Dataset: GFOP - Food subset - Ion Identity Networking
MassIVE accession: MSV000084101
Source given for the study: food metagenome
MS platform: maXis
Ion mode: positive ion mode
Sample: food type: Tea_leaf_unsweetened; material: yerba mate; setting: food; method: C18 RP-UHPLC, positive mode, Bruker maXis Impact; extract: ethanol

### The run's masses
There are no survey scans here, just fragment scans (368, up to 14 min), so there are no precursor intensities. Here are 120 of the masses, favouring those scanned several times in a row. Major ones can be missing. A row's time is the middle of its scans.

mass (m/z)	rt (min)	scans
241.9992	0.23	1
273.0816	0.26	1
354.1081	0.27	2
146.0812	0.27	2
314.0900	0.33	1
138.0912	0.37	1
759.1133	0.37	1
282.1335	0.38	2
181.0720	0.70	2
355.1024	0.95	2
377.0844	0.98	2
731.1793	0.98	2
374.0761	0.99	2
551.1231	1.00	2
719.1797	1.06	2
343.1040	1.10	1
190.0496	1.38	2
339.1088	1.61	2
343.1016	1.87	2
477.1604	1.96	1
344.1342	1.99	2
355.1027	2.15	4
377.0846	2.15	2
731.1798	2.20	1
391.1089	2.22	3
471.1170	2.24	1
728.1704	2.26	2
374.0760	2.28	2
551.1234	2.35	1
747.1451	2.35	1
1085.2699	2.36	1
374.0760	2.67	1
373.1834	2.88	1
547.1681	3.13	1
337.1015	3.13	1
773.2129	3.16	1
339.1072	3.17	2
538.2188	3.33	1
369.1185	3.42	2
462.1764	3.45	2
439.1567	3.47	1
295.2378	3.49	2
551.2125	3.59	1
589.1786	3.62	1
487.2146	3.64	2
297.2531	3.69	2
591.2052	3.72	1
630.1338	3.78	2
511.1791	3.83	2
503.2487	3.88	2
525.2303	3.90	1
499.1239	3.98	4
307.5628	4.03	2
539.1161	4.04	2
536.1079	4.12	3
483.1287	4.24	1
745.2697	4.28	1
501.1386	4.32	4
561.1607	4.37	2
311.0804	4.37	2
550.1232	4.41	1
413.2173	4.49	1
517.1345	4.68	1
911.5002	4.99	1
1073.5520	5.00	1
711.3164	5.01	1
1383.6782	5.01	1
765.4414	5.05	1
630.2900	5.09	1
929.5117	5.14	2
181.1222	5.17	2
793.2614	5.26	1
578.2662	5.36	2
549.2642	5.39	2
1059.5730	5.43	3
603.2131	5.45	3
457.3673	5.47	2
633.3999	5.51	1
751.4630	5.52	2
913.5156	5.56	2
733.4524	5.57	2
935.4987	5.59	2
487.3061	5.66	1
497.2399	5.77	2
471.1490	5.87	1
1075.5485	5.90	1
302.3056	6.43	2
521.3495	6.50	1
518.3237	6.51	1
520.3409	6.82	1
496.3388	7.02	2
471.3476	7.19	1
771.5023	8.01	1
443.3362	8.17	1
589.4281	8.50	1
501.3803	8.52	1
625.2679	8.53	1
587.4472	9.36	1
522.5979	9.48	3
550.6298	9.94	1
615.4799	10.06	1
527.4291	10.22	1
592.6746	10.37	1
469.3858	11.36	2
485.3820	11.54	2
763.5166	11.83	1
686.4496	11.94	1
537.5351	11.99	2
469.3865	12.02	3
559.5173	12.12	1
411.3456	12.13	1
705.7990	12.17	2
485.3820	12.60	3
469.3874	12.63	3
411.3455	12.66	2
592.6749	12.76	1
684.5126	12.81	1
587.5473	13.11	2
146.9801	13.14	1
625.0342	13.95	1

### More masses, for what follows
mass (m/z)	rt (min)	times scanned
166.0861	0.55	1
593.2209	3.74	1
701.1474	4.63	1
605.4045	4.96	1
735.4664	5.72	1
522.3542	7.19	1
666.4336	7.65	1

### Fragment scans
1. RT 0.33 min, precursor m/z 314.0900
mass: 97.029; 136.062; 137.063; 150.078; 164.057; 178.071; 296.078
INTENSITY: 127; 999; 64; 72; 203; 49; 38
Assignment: [M+H]+ of C11H15N5O4S; best candidate, uncertain: 5'-Deoxy-5'-(methylsulfinyl)adenosine, C[S+]([O-])CC1OC(n2cnc3c(N)ncnc32)C(O)C1O. Likely class: 5'-deoxyribonucleosides.
Fragment ions:
  97.029 C5H5O2+
  136.062 C5H6N5+
  150.078 C6H8N5+
  164.057 C6H6N5O+
Candidates for C11H15N5O4S [M+H]+, with the chance of each:
  70% 5'-Deoxy-5'-(methylsulfinyl)adenosine, C[S+]([O-])CC1OC(n2cnc3c(N)ncnc32)C(O)C1O
  30% not listed

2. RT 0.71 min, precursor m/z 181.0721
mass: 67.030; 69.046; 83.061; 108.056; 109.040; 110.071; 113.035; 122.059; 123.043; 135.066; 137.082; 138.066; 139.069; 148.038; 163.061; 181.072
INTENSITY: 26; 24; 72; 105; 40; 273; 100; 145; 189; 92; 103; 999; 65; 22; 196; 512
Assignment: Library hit: Theobromine; C7H8N4O2; [M+H]+; c1(=O)[nH]c(=O)c2c(ncn2C)n1C. (Organoheterocyclic compounds > Imidazopyrimidines).
Fragment ions:
  83.061 C4H7N2+ (loss of C3H2N2O2)
  108.056 C5H6N3+ (loss of C2H3NO2)
  109.040 C5H5N2O+ (loss of C2H4N2O)
  110.071 C5H8N3+ (loss of C2HNO2)
  113.035 C4H5N2O2+ (loss of C3H4N2)
  122.059 C5H6N4+•
  123.043 C5H5N3O+•
  135.066 C6H7N4+ (loss of CH2O2)
  137.082 C6H9N4+ (loss of CO2)
  138.066 C6H8N3O+ (loss of HNCO)
  163.061 C7H7N4O+ (loss of H2O)
  181.072 C7H9N4O2+ precursor

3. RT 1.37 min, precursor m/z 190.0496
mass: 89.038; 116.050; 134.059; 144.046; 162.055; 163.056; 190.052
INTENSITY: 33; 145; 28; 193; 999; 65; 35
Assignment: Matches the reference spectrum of Kynurenic acid. Formula C10H7NO3, ion [M+H]+, structure O=C(O)c1cc(=O)c2ccccc2[nH]1. Alternative with the same formula: 1-oxo-1,2-dihydroisoquinoline-3-carboxylic acid (O=C(O)c1cc2ccccc2c(=O)[nH]1). Compound class: Quinolines and derivatives.
Fragment ions:
  89.038 C7H5+
  116.050 C8H6N+ (loss of C2H2O3)
  134.059 C8H8NO+ (loss of C2O2)
  162.055 C9H8NO2+ (loss of CO)
  190.052 C10H8NO3+ precursor

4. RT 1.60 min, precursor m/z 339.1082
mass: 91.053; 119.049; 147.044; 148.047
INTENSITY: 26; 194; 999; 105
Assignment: [M+H]+ of C16H18O8; a weak lead is 4-P-Coumaroylquinic acid, O=C(C=Cc1ccc(O)cc1)OC1C(O)CC(O)(C(=O)O)CC1O or something close to it.
Fragment ions:
  119.049 C8H7O+
  147.044 C9H7O2+

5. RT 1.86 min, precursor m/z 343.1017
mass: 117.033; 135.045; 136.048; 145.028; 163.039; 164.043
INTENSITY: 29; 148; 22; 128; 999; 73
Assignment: Likely Caffeic acid hexoside, O=C(C=Cc1ccc(O)c(O)c1)OC1OC(CO)C(O)C(O)C1O or a close isomer (C15H18O9, [M+H]+). Likely class: Cinnamic acids and derivatives.
Fragment ions:
  135.045 C8H7O2+
  145.028 C9H5O2+
Candidates for C15H18O9 [M+H]+, with the chance of each:
  40% Caffeic acid hexoside, O=C(C=Cc1ccc(O)c(O)c1)OC1OC(CO)C(O)C(O)C1O
  4% Caffeic acid 3-glucoside, O=C(O)C=Cc1ccc(O)c(OC2OC(CO)C(O)C(O)C2O)c1
  56% not listed

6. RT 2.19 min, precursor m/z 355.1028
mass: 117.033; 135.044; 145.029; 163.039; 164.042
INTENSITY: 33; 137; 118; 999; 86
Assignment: [M+H]+, C16H18O9, O=C(C=Cc1ccc(O)c(O)c1)OC1CC(O)(C(=O)O)CC(O)C1O, Chlorogenic Acid [level 2] Could also be Cryptochlorogenic acid (O=C(C=Cc1ccc(O)c(O)c1)OC1C(O)CC(O)(C(=O)O)CC1O). (Organic oxygen compounds / Organooxygen compounds).
Fragment ions:
  117.033 C8H5O+
  135.044 C8H7O2+
  145.029 C9H5O2+

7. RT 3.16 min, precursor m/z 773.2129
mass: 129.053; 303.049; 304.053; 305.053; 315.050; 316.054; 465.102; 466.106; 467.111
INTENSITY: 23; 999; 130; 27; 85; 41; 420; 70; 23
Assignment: [M+H]+ of C33H40O21; a weak lead is CC1OC(OCC2OC(Oc3cc(O)c4c(=O)c(OC5OC(CO)C(O)C(O)C5O)c(-c5ccc(O)c(O)c5)oc4c3)C(O)C(O)C2O)C(O)C(O)C1O or something close to it. Likely class: Flavonoids.
Fragment ions:
  303.049 C15H11O7+
  315.050 C16H11O7+
  465.102 C21H21O12+

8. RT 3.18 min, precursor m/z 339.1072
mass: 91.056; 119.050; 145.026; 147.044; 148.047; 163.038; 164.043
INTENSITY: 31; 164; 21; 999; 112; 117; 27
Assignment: 1,3,4-trihydroxy-5-[(E)-3-(4-hydroxyphenyl)prop-2-enoyl]oxycyclohexane-1-carboxylic acid, C16H18O8, [M+H]+, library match (level 2). SMILES C(=Cc1ccc(O)cc1)C(=O)OC1CC(O)(C(=O)O)CC(O)C1O Ambiguous: 4-P-Coumaroylquinic acid (O=C(C=Cc1ccc(O)cc1)OC1C(O)CC(O)(C(=O)O)CC1O) fits too.
Fragment ions:
  119.050 C8H7O+
  147.044 C9H7O2+

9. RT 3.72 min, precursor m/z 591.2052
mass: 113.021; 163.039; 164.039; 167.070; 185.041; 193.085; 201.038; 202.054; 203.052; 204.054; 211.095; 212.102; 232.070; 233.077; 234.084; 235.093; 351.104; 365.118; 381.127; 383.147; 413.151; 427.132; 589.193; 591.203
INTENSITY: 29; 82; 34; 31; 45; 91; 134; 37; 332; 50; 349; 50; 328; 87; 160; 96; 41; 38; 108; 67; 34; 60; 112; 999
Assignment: [M+Na]+ of C27H36O13; a weak lead is Guaiacylglycerol beta-sinapyl ether 7-O-glucoside, COc1cc(C(OC2OC(CO)C(O)C(O)C2O)C(CO)Oc2c(OC)cc(C=CCO)cc2OC)ccc1O or something close to it.
Fragment ions:
  113.021 C3H6NaO3+
  167.070 C9H11O3+
  201.038 C6H10NaO6+
  203.052 C6H12NaO6+
  211.095 C9H16NaO4+
  232.070 C11H13NaO4+•
  235.093 C11H16NaO4+
  351.104 C15H20NaO8+
  383.147 C20H24NaO6+
  591.203 C27H36NaO13+ precursor
Candidates for C27H36O13 [M+Na]+, with the chance of each:
  20% Guaiacylglycerol beta-sinapyl ether 7-O-glucoside, COc1cc(C(OC2OC(CO)C(O)C(O)C2O)C(CO)Oc2c(OC)cc(C=CCO)cc2OC)ccc1O
  80% not listed

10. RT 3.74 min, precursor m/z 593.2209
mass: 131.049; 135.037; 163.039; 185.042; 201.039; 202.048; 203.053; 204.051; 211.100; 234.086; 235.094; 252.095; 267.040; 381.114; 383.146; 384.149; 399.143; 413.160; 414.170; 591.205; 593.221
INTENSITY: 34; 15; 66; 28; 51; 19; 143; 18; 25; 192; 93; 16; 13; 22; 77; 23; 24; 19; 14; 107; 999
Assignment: [M+Na]+ of C27H38O13; a weak lead is Rourinoside, COc1cc(C(OC2OC(CO)C(O)C(O)C2O)C(CO)Oc2c(OC)cc(CCCO)cc2OC)ccc1O or something close to it. Likely class: Lignan glycosides.
Fragment ions:
  131.049 C9H7O+
  185.042 C6H10NaO5+
  201.039 C8H9O6+
  202.048 C8H10O6+•
  203.053 C6H12NaO6+
  234.086 C11H15NaO4+•
  235.094 C11H16NaO4+
  383.146 C20H24NaO6+
  399.143 C20H24NaO7+
  593.221 C27H38NaO13+ precursor
Candidates for C27H38O13 [M+Na]+, with the chance of each:
  42% Rourinoside, COc1cc(C(OC2OC(CO)C(O)C(O)C2O)C(CO)Oc2c(OC)cc(CCCO)cc2OC)ccc1O
  58% not listed

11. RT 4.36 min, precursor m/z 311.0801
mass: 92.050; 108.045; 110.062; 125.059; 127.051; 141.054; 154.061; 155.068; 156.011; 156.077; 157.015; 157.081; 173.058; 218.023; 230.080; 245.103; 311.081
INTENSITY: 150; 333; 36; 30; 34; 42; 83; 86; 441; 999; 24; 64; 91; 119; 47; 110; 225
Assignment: [M+H]+ of C12H14N4O4S, probably Sulfadimethoxine, COc1cc(NS(=O)(=O)c2ccc(N)cc2)nc(OC)n1. Likely class: Benzene and substituted derivatives.
Fragment ions:
  92.050 C6H6N+ (*c1ccc(N)cc1)
  108.045 C6H6NO+
  154.061 C6H8N3O2+ (*Nc1cc(OC)nc(OC)n1)
  156.011 C6H6NO2S+ (*S(=O)(=O)c1ccc(N)cc1)
  156.077 C6H10N3O2+ (*Nc1cc(OC)nc(OC)n1)
  218.023 C6H8N3O4S+ (*S(=O)(=O)Nc1cc(OC)nc(OC)n1)
  245.103 C12H13N4O2+ (loss of H2O2S)
  311.081 C12H15N4O4S+ precursor
Candidates for C12H14N4O4S [M+H]+, with the chance of each:
  79% Sulfadimethoxine, COc1cc(NS(=O)(=O)c2ccc(N)cc2)nc(OC)n1
  9% sulphamoprine, COc1cc(OC)nc(NS(=O)(=O)c2ccc(N)cc2)n1
  5% Sulfadoxine, COc1ncnc(NS(=O)(=O)c2ccc(N)cc2)c1OC
  7% not listed

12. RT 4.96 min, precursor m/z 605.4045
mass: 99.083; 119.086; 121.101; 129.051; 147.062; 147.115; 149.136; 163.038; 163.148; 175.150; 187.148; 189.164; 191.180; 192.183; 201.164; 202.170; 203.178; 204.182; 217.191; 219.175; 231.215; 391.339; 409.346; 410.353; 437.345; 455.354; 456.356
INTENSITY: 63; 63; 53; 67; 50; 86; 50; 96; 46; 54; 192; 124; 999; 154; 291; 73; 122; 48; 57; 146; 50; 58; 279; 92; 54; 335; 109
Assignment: Likely ziyuglycoside II, CC1CCC2(C(=O)O)CCC3(C)C(=CCC4C5(C)CCC(OC6OCC(O)C(O)C6O)C(C)(C)C5CCC43C)C2C1(C)O or a close isomer (C35H56O8, [M+H]+). Likely class: Prenol lipids.
Fragment ions:
  119.086 C9H11+
  121.101 C9H13+
  163.148 C12H19+
  187.148 C14H19+
  189.164 C14H21+
  191.180 C14H23+
  201.164 C15H21+
  219.175 C15H23O+
  409.346 C29H45O+
  455.354 C30H47O3+
Candidates for C35H56O8 [M+H]+, with the chance of each:
  18% ziyuglycoside II, CC1CCC2(C(=O)O)CCC3(C)C(=CCC4C5(C)CCC(OC6OCC(O)C(O)C6O)C(C)(C)C5CCC43C)C2C1(C)O
  7% CC1(C)CCC2(C(=O)O)CCC3(C)C(=CCC4C5(C)CCC(OC6OCC(O)C(O)C6O)C(C)(C)C5CCC43C)C2C1O
  75% not listed

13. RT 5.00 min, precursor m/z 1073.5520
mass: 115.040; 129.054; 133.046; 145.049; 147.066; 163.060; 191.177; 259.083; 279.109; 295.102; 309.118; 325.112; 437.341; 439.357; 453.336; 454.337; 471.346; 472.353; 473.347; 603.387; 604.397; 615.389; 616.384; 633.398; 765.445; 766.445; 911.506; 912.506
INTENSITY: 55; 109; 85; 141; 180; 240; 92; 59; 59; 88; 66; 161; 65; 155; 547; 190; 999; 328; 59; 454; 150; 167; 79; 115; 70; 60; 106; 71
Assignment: [M+H]+ of C53H84O22; a weak lead is CC1OC(OC2C(CO)OC(OCC3OC(OC(=O)C45CCC(C)(C)CC4C4=CCC6C7(C)CCC(OC8OCC(O)C(O)C8O)C(C)(C=O)C7CCC6(C)C4(C)CC5)C(O)C(O)C3O)C(O)C2O)C(O)C(O)C1O or something close to it.
Fragment ions:
  115.040 C5H7O3+
  129.054 C6H9O3+
  145.049 C6H9O4+
  147.066 C6H11O4+
  163.060 C6H11O5+
  295.102 C11H19O9+
  309.118 C12H21O9+
  437.341 C30H45O2+
  439.357 C30H47O2+
  453.336 C30H45O3+
  471.346 C30H47O4+
  604.397 C35H56O8+•
  615.389 C36H55O8+
  633.398 C36H57O9+
  765.445 C41H65O13+
Candidates for C53H84O22 [M+H]+, with the chance of each:
  7% CC1OC(OC2C(CO)OC(OCC3OC(OC(=O)C45CCC(C)(C)CC4C4=CCC6C7(C)CCC(OC8OCC(O)C(O)C8O)C(C)(C=O)C7CCC6(C)C4(C)CC5)C(O)C(O)C3O)C(O)C2O)C(O)C(O)C1O
  5% CC1OC(OC2C(CO)OC(OCC3OC(OC(=O)C45CCC(C)(C=O)CC4C4=CCC6C7(C)CCC(OC8OCC(O)C(O)C8O)C(C)(C)C7CCC6(C)C4(C)CC5)C(O)C(O)C3O)C(O)C2O)C(O)C(O)C1O
  88% not listed

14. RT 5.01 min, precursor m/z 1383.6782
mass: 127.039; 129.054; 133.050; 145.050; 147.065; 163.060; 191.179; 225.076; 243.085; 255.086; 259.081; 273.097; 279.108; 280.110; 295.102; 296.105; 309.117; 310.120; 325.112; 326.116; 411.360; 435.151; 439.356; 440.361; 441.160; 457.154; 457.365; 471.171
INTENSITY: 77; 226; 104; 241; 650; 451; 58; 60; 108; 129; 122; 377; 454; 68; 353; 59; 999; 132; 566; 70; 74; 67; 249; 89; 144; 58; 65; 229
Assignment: [M+H]+ of C65H106O31; a weak lead is CC1OC(OC2C(OC3CCC4(C)C(CCC5(C)C4CC=C4C6CC(C)(C)CCC6(C(=O)OC6OC(COC7OC(CO)C(O)C(O)C7O)C(O)C(O)C6O)CCC45C)C3(C)C)OCC(O)C2O)C(O)C(OC2OC(CO)C(OC3OC(CO)C(O)C(O)C3O)C(O)C2O)C1O or something close to it.
Fragment ions:
  127.039 C6H7O3+
  129.054 C6H9O3+
  133.050 C5H9O4+
  145.050 C6H9O4+
  147.065 C6H11O4+
  163.060 C6H11O5+
  191.179 C14H23+
  225.076 C11H13O5+
  255.086 C12H15O6+
  259.081 C11H15O7+
  273.097 C12H17O7+
  279.108 C11H19O8+
  295.102 C11H19O9+
  309.117 C12H21O9+
  325.112 C12H21O10+
  435.151 C18H27O12+
  439.356 C30H47O2+
  441.160 C17H29O13+
  457.154 C17H29O14+
  471.171 C18H31O14+
Candidates for C65H106O31 [M+H]+, with the chance of each:
  6% CC1OC(OC2C(OC3CCC4(C)C(CCC5(C)C4CC=C4C6CC(C)(C)CCC6(C(=O)OC6OC(COC7OC(CO)C(O)C(O)C7O)C(O)C(O)C6O)CCC45C)C3(C)C)OCC(O)C2O)C(O)C(OC2OC(CO)C(OC3OC(CO)C(O)C(O)C3O)C(O)C2O)C1O
  5% CC1OC(OC2C(CO)OC(OCC3OC(OC(=O)C45CCC(C)(C)CC4C4=CCC6C7(C)CCC(OC8OCC(OC9OC(CO)C(O)C(O)C9O)C(O)C8OC8OC(CO)C(O)C(O)C8O)C(C)(C)C7CCC6(C)C4(C)CC5)C(O)C(O)C3O)C(O)C2O)C(O)C(O)C1O
  89% not listed

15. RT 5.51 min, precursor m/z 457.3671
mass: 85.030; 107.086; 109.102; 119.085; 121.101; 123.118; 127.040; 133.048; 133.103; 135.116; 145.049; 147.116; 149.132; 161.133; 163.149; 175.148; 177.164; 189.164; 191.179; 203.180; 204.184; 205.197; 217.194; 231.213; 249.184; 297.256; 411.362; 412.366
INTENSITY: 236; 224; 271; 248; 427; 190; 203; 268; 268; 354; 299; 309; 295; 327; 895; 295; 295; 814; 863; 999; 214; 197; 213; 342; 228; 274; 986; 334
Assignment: Formula C30H48O3, ion [M+H]+. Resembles Oleanolic acid (CC1(C)CCC2(C(=O)O)CCC3(C)C(=CCC4C5(C)CCC(O)C(C)(C)C5CCC43C)C2C1) but not peak for peak; possibly an isomer. Alternative with the same formula: Ursolic acid (CC1CCC2(C(=O)O)CCC3(C)C(=CCC4C5(C)CCC(O)C(C)(C)C5CCC43C)C2C1C). (Prenol lipids).
Fragment ions:
  107.086 C8H11+
  109.102 C8H13+
  119.085 C9H11+
  121.101 C9H13+
  123.118 C9H15+
  135.116 C10H15+
  147.116 C11H15+
  149.132 C11H17+
  161.133 C12H17+
  163.149 C12H19+
  175.148 C13H19+
  177.164 C13H21+
  189.164 C14H21+
  191.179 C14H23+
  203.180 C15H23+
  217.194 C16H25+
  411.362 C29H47O+ (loss of CH2O2)

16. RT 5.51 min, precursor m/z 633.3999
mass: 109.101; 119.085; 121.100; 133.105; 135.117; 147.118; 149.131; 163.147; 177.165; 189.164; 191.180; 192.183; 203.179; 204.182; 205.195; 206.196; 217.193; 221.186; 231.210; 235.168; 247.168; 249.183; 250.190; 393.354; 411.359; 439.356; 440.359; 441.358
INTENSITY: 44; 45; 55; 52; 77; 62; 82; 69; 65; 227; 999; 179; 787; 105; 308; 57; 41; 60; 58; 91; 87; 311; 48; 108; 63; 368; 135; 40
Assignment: Likely Calenduloside E, CC1(C)CCC2(C(=O)O)CCC3(C)C(=CCC4C5(C)CCC(OC6OC(C(=O)O)C(O)C(O)C6O)C(C)(C)C5CCC43C)C2C1 or a close isomer (C36H56O9, [M+H]+). Likely class: Prenol lipids.
Fragment ions:
  109.101 C8H13+
  119.085 C9H11+
  135.117 C10H15+
  147.118 C11H15+
  163.147 C12H19+
  177.165 C13H21+
  189.164 C14H21+
  191.180 C14H23+
  203.179 C15H23+
  205.195 C15H25+
  231.210 C17H27+
  439.356 C30H47O2+

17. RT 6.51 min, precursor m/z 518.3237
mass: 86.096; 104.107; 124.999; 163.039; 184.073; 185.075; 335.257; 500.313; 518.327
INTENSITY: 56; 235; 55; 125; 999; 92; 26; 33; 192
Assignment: Lipid: LPC 18:3 (C26H48NO7P, [M+H]+).
Fragment ions:
  86.096 C5H12N+
  104.107 C5H14NO+
  124.999 C2H6O4P+
  184.073 C5H15NO4P+
  518.327 C26H49NO7P+ precursor

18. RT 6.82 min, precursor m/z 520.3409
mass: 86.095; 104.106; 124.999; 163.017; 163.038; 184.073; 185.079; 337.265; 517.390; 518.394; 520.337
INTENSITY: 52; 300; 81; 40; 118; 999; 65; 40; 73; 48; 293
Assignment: [M+H]+ of LPC 18:2, C26H50NO7P (rule-based lipid annotation).
Fragment ions:
  104.106 C5H14NO+
  124.999 C2H6O4P+
  184.073 C5H15NO4P+
  520.337 C26H51NO7P+ precursor

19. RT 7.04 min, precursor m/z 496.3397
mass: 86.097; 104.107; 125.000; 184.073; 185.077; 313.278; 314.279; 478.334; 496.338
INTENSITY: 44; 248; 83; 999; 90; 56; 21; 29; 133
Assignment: LPC 16:0, C24H50NO7P, [M+H]+; lysophosphatidylcholine by its class-specific fragments. Branching and the place of the chain on the backbone are not determined.
Fragment ions:
  86.097 C5H12N+
  104.107 C5H14NO+
  125.000 C2H6O4P+
  184.073 C5H15NO4P+
  496.338 C24H51NO7P+ precursor

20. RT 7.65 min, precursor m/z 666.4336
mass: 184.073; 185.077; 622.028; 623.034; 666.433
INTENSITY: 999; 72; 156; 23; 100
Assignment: Tentatively the lipid PC 25:1;O2 (C33H64NO10P, [M+H]+).
Fragment ions:
  184.073 C5H15NO4P+
  666.433 C33H65NO10P+ precursor

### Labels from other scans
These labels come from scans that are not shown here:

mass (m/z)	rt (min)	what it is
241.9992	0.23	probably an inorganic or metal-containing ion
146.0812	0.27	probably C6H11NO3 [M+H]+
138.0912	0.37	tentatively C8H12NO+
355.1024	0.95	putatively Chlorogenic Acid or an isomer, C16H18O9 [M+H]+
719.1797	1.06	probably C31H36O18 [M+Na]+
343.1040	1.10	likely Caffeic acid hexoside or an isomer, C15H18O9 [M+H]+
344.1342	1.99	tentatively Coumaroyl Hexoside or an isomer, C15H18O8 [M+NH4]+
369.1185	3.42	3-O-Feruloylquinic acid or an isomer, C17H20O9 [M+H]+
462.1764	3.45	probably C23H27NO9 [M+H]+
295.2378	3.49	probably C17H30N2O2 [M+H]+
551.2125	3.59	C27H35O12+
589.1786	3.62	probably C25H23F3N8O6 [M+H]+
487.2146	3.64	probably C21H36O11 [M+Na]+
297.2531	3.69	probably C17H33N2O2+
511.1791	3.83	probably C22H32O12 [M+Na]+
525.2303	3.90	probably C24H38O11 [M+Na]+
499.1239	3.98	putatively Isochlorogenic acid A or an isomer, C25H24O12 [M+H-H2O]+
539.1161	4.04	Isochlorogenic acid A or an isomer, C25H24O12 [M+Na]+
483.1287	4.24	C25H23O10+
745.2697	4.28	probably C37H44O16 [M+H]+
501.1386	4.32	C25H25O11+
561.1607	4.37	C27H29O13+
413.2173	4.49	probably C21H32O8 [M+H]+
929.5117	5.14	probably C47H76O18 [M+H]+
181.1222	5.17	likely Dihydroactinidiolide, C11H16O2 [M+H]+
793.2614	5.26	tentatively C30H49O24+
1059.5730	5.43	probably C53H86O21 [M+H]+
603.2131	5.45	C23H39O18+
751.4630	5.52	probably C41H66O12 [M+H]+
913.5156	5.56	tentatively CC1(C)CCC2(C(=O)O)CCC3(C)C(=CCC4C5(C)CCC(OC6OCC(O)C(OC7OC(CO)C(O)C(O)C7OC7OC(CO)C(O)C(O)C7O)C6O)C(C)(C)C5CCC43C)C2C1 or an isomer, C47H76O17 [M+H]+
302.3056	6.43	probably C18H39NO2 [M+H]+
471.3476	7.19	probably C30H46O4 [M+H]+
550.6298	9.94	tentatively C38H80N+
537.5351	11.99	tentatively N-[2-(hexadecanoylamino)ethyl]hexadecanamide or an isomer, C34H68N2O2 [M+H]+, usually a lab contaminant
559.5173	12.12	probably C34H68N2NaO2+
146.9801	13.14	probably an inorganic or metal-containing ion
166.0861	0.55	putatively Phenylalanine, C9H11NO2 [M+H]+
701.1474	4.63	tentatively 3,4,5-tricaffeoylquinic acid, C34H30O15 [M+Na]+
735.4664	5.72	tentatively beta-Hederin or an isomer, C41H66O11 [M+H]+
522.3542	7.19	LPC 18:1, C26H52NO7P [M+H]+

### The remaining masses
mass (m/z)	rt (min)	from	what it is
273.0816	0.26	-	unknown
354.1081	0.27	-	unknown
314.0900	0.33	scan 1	tentatively 5'-Deoxy-5'-(methylsulfinyl)adenosine, C11H15N5O4S [M+H]+
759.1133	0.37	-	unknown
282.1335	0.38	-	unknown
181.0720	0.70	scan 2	putatively Theobromine, C7H8N4O2 [M+H]+
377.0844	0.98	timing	probably [M+Na]+ of the molecule that gives 355.1024 (putatively Chlorogenic Acid or an isomer)
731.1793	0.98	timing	probably [2M+Na]+ of the molecule that gives 355.1024 (putatively Chlorogenic Acid or an isomer)
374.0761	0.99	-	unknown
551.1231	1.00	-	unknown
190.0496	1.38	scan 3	putatively Kynurenic acid or an isomer, C10H7NO3 [M+H]+
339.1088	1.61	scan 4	tentatively 4-P-Coumaroylquinic acid or an isomer, C16H18O8 [M+H]+
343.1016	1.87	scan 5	likely Caffeic acid hexoside or an isomer, C15H18O9 [M+H]+
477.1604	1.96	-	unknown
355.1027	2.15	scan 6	putatively Chlorogenic Acid or an isomer, C16H18O9 [M+H]+
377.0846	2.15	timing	probably [M+Na]+ of the molecule that gives 355.1027 (putatively Chlorogenic Acid or an isomer)
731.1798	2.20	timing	probably [2M+Na]+ of the molecule that gives 355.1027 (putatively Chlorogenic Acid or an isomer)
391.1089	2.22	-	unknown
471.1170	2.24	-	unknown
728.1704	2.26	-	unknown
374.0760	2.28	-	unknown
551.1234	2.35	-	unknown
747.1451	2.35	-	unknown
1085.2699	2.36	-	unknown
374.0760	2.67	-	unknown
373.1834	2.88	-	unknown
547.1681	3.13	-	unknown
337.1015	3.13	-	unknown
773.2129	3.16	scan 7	tentatively CC1OC(OCC2OC(Oc3cc(O)c4c(=O)c(OC5OC(CO)C(O)C(O)C5O)c(-c5ccc(O)c(O)c5)oc4c3)C(O)C(O)C2O)C(O)C(O)C1O or an isomer, C33H40O21 [M+H]+
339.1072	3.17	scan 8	putatively 1,3,4-trihydroxy-5-[(E)-3-(4-hydroxyphenyl)prop-2-enoyl]oxycyclohexane-1-carboxylic acid or an isomer, C16H18O8 [M+H]+
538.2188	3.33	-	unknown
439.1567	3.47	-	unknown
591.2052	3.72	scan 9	tentatively Guaiacylglycerol beta-sinapyl ether 7-O-glucoside or an isomer, C27H36O13 [M+Na]+
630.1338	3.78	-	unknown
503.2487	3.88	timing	probably [M+H]+ of the molecule that gives 525.2303 (C24H38O11)
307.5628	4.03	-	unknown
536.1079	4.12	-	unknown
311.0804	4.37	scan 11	likely Sulfadimethoxine, C12H14N4O4S [M+H]+, often an added standard
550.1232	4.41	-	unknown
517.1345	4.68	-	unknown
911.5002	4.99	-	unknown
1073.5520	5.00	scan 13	tentatively CC1OC(OC2C(CO)OC(OCC3OC(OC(=O)C45CCC(C)(C)CC4C4=CCC6C7(C)CCC(OC8OCC(O)C(O)C8O)C(C)(C=O)C7CCC6(C)C4(C)CC5)C(O)C(O)C3O)C(O)C2O)C(O)C(O)C1O or an isomer, C53H84O22 [M+H]+
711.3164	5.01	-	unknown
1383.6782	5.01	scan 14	tentatively CC1OC(OC2C(OC3CCC4(C)C(CCC5(C)C4CC=C4C6CC(C)(C)CCC6(C(=O)OC6OC(COC7OC(CO)C(O)C(O)C7O)C(O)C(O)C6O)CCC45C)C3(C)C)OCC(O)C2O)C(O)C(OC2OC(CO)C(OC3OC(CO)C(O)C(O)C3O)C(O)C2O)C1O or an isomer, C65H106O31 [M+H]+
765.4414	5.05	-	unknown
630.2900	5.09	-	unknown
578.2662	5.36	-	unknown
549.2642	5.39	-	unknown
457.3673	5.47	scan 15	tentatively Oleanolic acid or an isomer, C30H48O3 [M+H]+
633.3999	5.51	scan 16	likely Calenduloside E or an isomer, C36H56O9 [M+H]+
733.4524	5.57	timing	probably [M+H-H2O]+ of the molecule that gives 751.4630 (C41H66O12)
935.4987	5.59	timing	probably [M+Na]+ of the molecule that gives 913.5156 (C47H76O17)
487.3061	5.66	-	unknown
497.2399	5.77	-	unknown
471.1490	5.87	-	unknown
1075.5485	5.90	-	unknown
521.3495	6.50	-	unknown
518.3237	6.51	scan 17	LPC 18:3, C26H48NO7P [M+H]+
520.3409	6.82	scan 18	LPC 18:2, C26H50NO7P [M+H]+
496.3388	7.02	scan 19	LPC 16:0, C24H50NO7P [M+H]+
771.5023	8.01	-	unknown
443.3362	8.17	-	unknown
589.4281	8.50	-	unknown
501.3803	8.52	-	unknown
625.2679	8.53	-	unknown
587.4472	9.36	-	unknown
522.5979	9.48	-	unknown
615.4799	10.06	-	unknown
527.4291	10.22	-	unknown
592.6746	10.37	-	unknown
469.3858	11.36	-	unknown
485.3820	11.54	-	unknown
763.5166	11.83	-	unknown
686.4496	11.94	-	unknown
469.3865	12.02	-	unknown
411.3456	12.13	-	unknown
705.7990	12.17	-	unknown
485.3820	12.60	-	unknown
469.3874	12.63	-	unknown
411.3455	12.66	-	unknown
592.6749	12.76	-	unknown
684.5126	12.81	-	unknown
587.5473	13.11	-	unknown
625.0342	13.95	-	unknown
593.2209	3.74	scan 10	tentatively Rourinoside or an isomer, C27H38O13 [M+Na]+
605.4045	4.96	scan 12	likely ziyuglycoside II or an isomer, C35H56O8 [M+H]+
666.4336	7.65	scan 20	tentatively PC 25:1;O2, C33H64NO10P [M+H]+

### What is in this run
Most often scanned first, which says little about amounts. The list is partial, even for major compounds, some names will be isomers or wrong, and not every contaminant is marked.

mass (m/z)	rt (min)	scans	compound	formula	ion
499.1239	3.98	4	putatively Isochlorogenic acid A or an isomer	C25H24O12	[M+H-H2O]+
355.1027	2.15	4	putatively Chlorogenic Acid or an isomer	C16H18O9	[M+H]+
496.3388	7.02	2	LPC 16:0	C24H50NO7P	[M+H]+
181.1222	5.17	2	likely Dihydroactinidiolide	C11H16O2	[M+H]+
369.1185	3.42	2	3-O-Feruloylquinic acid or an isomer	C17H20O9	[M+H]+
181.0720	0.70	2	putatively Theobromine	C7H8N4O2	[M+H]+
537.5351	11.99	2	tentatively N-[2-(hexadecanoylamino)ethyl]hexadecanamide or an isomer, usually a lab contaminant	C34H68N2O2	[M+H]+
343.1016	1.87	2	likely Caffeic acid hexoside or an isomer	C15H18O9	[M+H]+
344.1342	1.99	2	tentatively Coumaroyl Hexoside or an isomer	C15H18O8	[M+NH4]+
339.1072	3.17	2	putatively 1,3,4-trihydroxy-5-[(E)-3-(4-hydroxyphenyl)prop-2-enoyl]oxycyclohexane-1-carboxylic acid or an isomer	C16H18O8	[M+H]+
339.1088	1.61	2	tentatively 4-P-Coumaroylquinic acid or an isomer	C16H18O8	[M+H]+
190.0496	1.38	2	putatively Kynurenic acid or an isomer	C10H7NO3	[M+H]+
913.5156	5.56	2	tentatively CC1(C)CCC2(C(=O)O)CCC3(C)C(=CCC4C5(C)CCC(OC6OCC(O)C(OC7OC(CO)C(O)C(O)C7OC7OC(CO)C(O)C(O)C7O)C6O)C(C)(C)C5CCC43C)C2C1 or an isomer	C47H76O17	[M+H]+
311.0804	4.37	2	likely Sulfadimethoxine, often an added standard	C12H14N4O4S	[M+H]+
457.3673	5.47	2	tentatively Oleanolic acid or an isomer	C30H48O3	[M+H]+
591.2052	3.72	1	tentatively Guaiacylglycerol beta-sinapyl ether 7-O-glucoside or an isomer	C27H36O13	[M+Na]+
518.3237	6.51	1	LPC 18:3	C26H48NO7P	[M+H]+
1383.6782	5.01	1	tentatively CC1OC(OC2C(OC3CCC4(C)C(CCC5(C)C4CC=C4C6CC(C)(C)CCC6(C(=O)OC6OC(COC7OC(CO)C(O)C(O)C7O)C(O)C(O)C6O)CCC45C)C3(C)C)OCC(O)C2O)C(O)C(OC2OC(CO)C(OC3OC(CO)C(O)C(O)C3O)C(O)C2O)C1O or an isomer	C65H106O31	[M+H]+
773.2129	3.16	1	tentatively CC1OC(OCC2OC(Oc3cc(O)c4c(=O)c(OC5OC(CO)C(O)C(O)C5O)c(-c5ccc(O)c(O)c5)oc4c3)C(O)C(O)C2O)C(O)C(O)C1O or an isomer	C33H40O21	[M+H]+
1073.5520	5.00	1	tentatively CC1OC(OC2C(CO)OC(OCC3OC(OC(=O)C45CCC(C)(C)CC4C4=CCC6C7(C)CCC(OC8OCC(O)C(O)C8O)C(C)(C=O)C7CCC6(C)C4(C)CC5)C(O)C(O)C3O)C(O)C2O)C(O)C(O)C1O or an isomer	C53H84O22	[M+H]+
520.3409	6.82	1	LPC 18:2	C26H50NO7P	[M+H]+
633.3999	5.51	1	likely Calenduloside E or an isomer	C36H56O9	[M+H]+
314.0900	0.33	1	tentatively 5'-Deoxy-5'-(methylsulfinyl)adenosine	C11H15N5O4S	[M+H]+
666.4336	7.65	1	tentatively PC 25:1;O2	C33H64NO10P	[M+H]+
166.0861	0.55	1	putatively Phenylalanine	C9H11NO2	[M+H]+
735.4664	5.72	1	tentatively beta-Hederin or an isomer	C41H66O11	[M+H]+
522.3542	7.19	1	LPC 18:1	C26H52NO7P	[M+H]+
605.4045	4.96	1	likely ziyuglycoside II or an isomer	C35H56O8	[M+H]+
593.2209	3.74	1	tentatively Rourinoside or an isomer	C27H38O13	[M+Na]+
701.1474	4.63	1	tentatively 3,4,5-tricaffeoylquinic acid	C34H30O15	[M+Na]+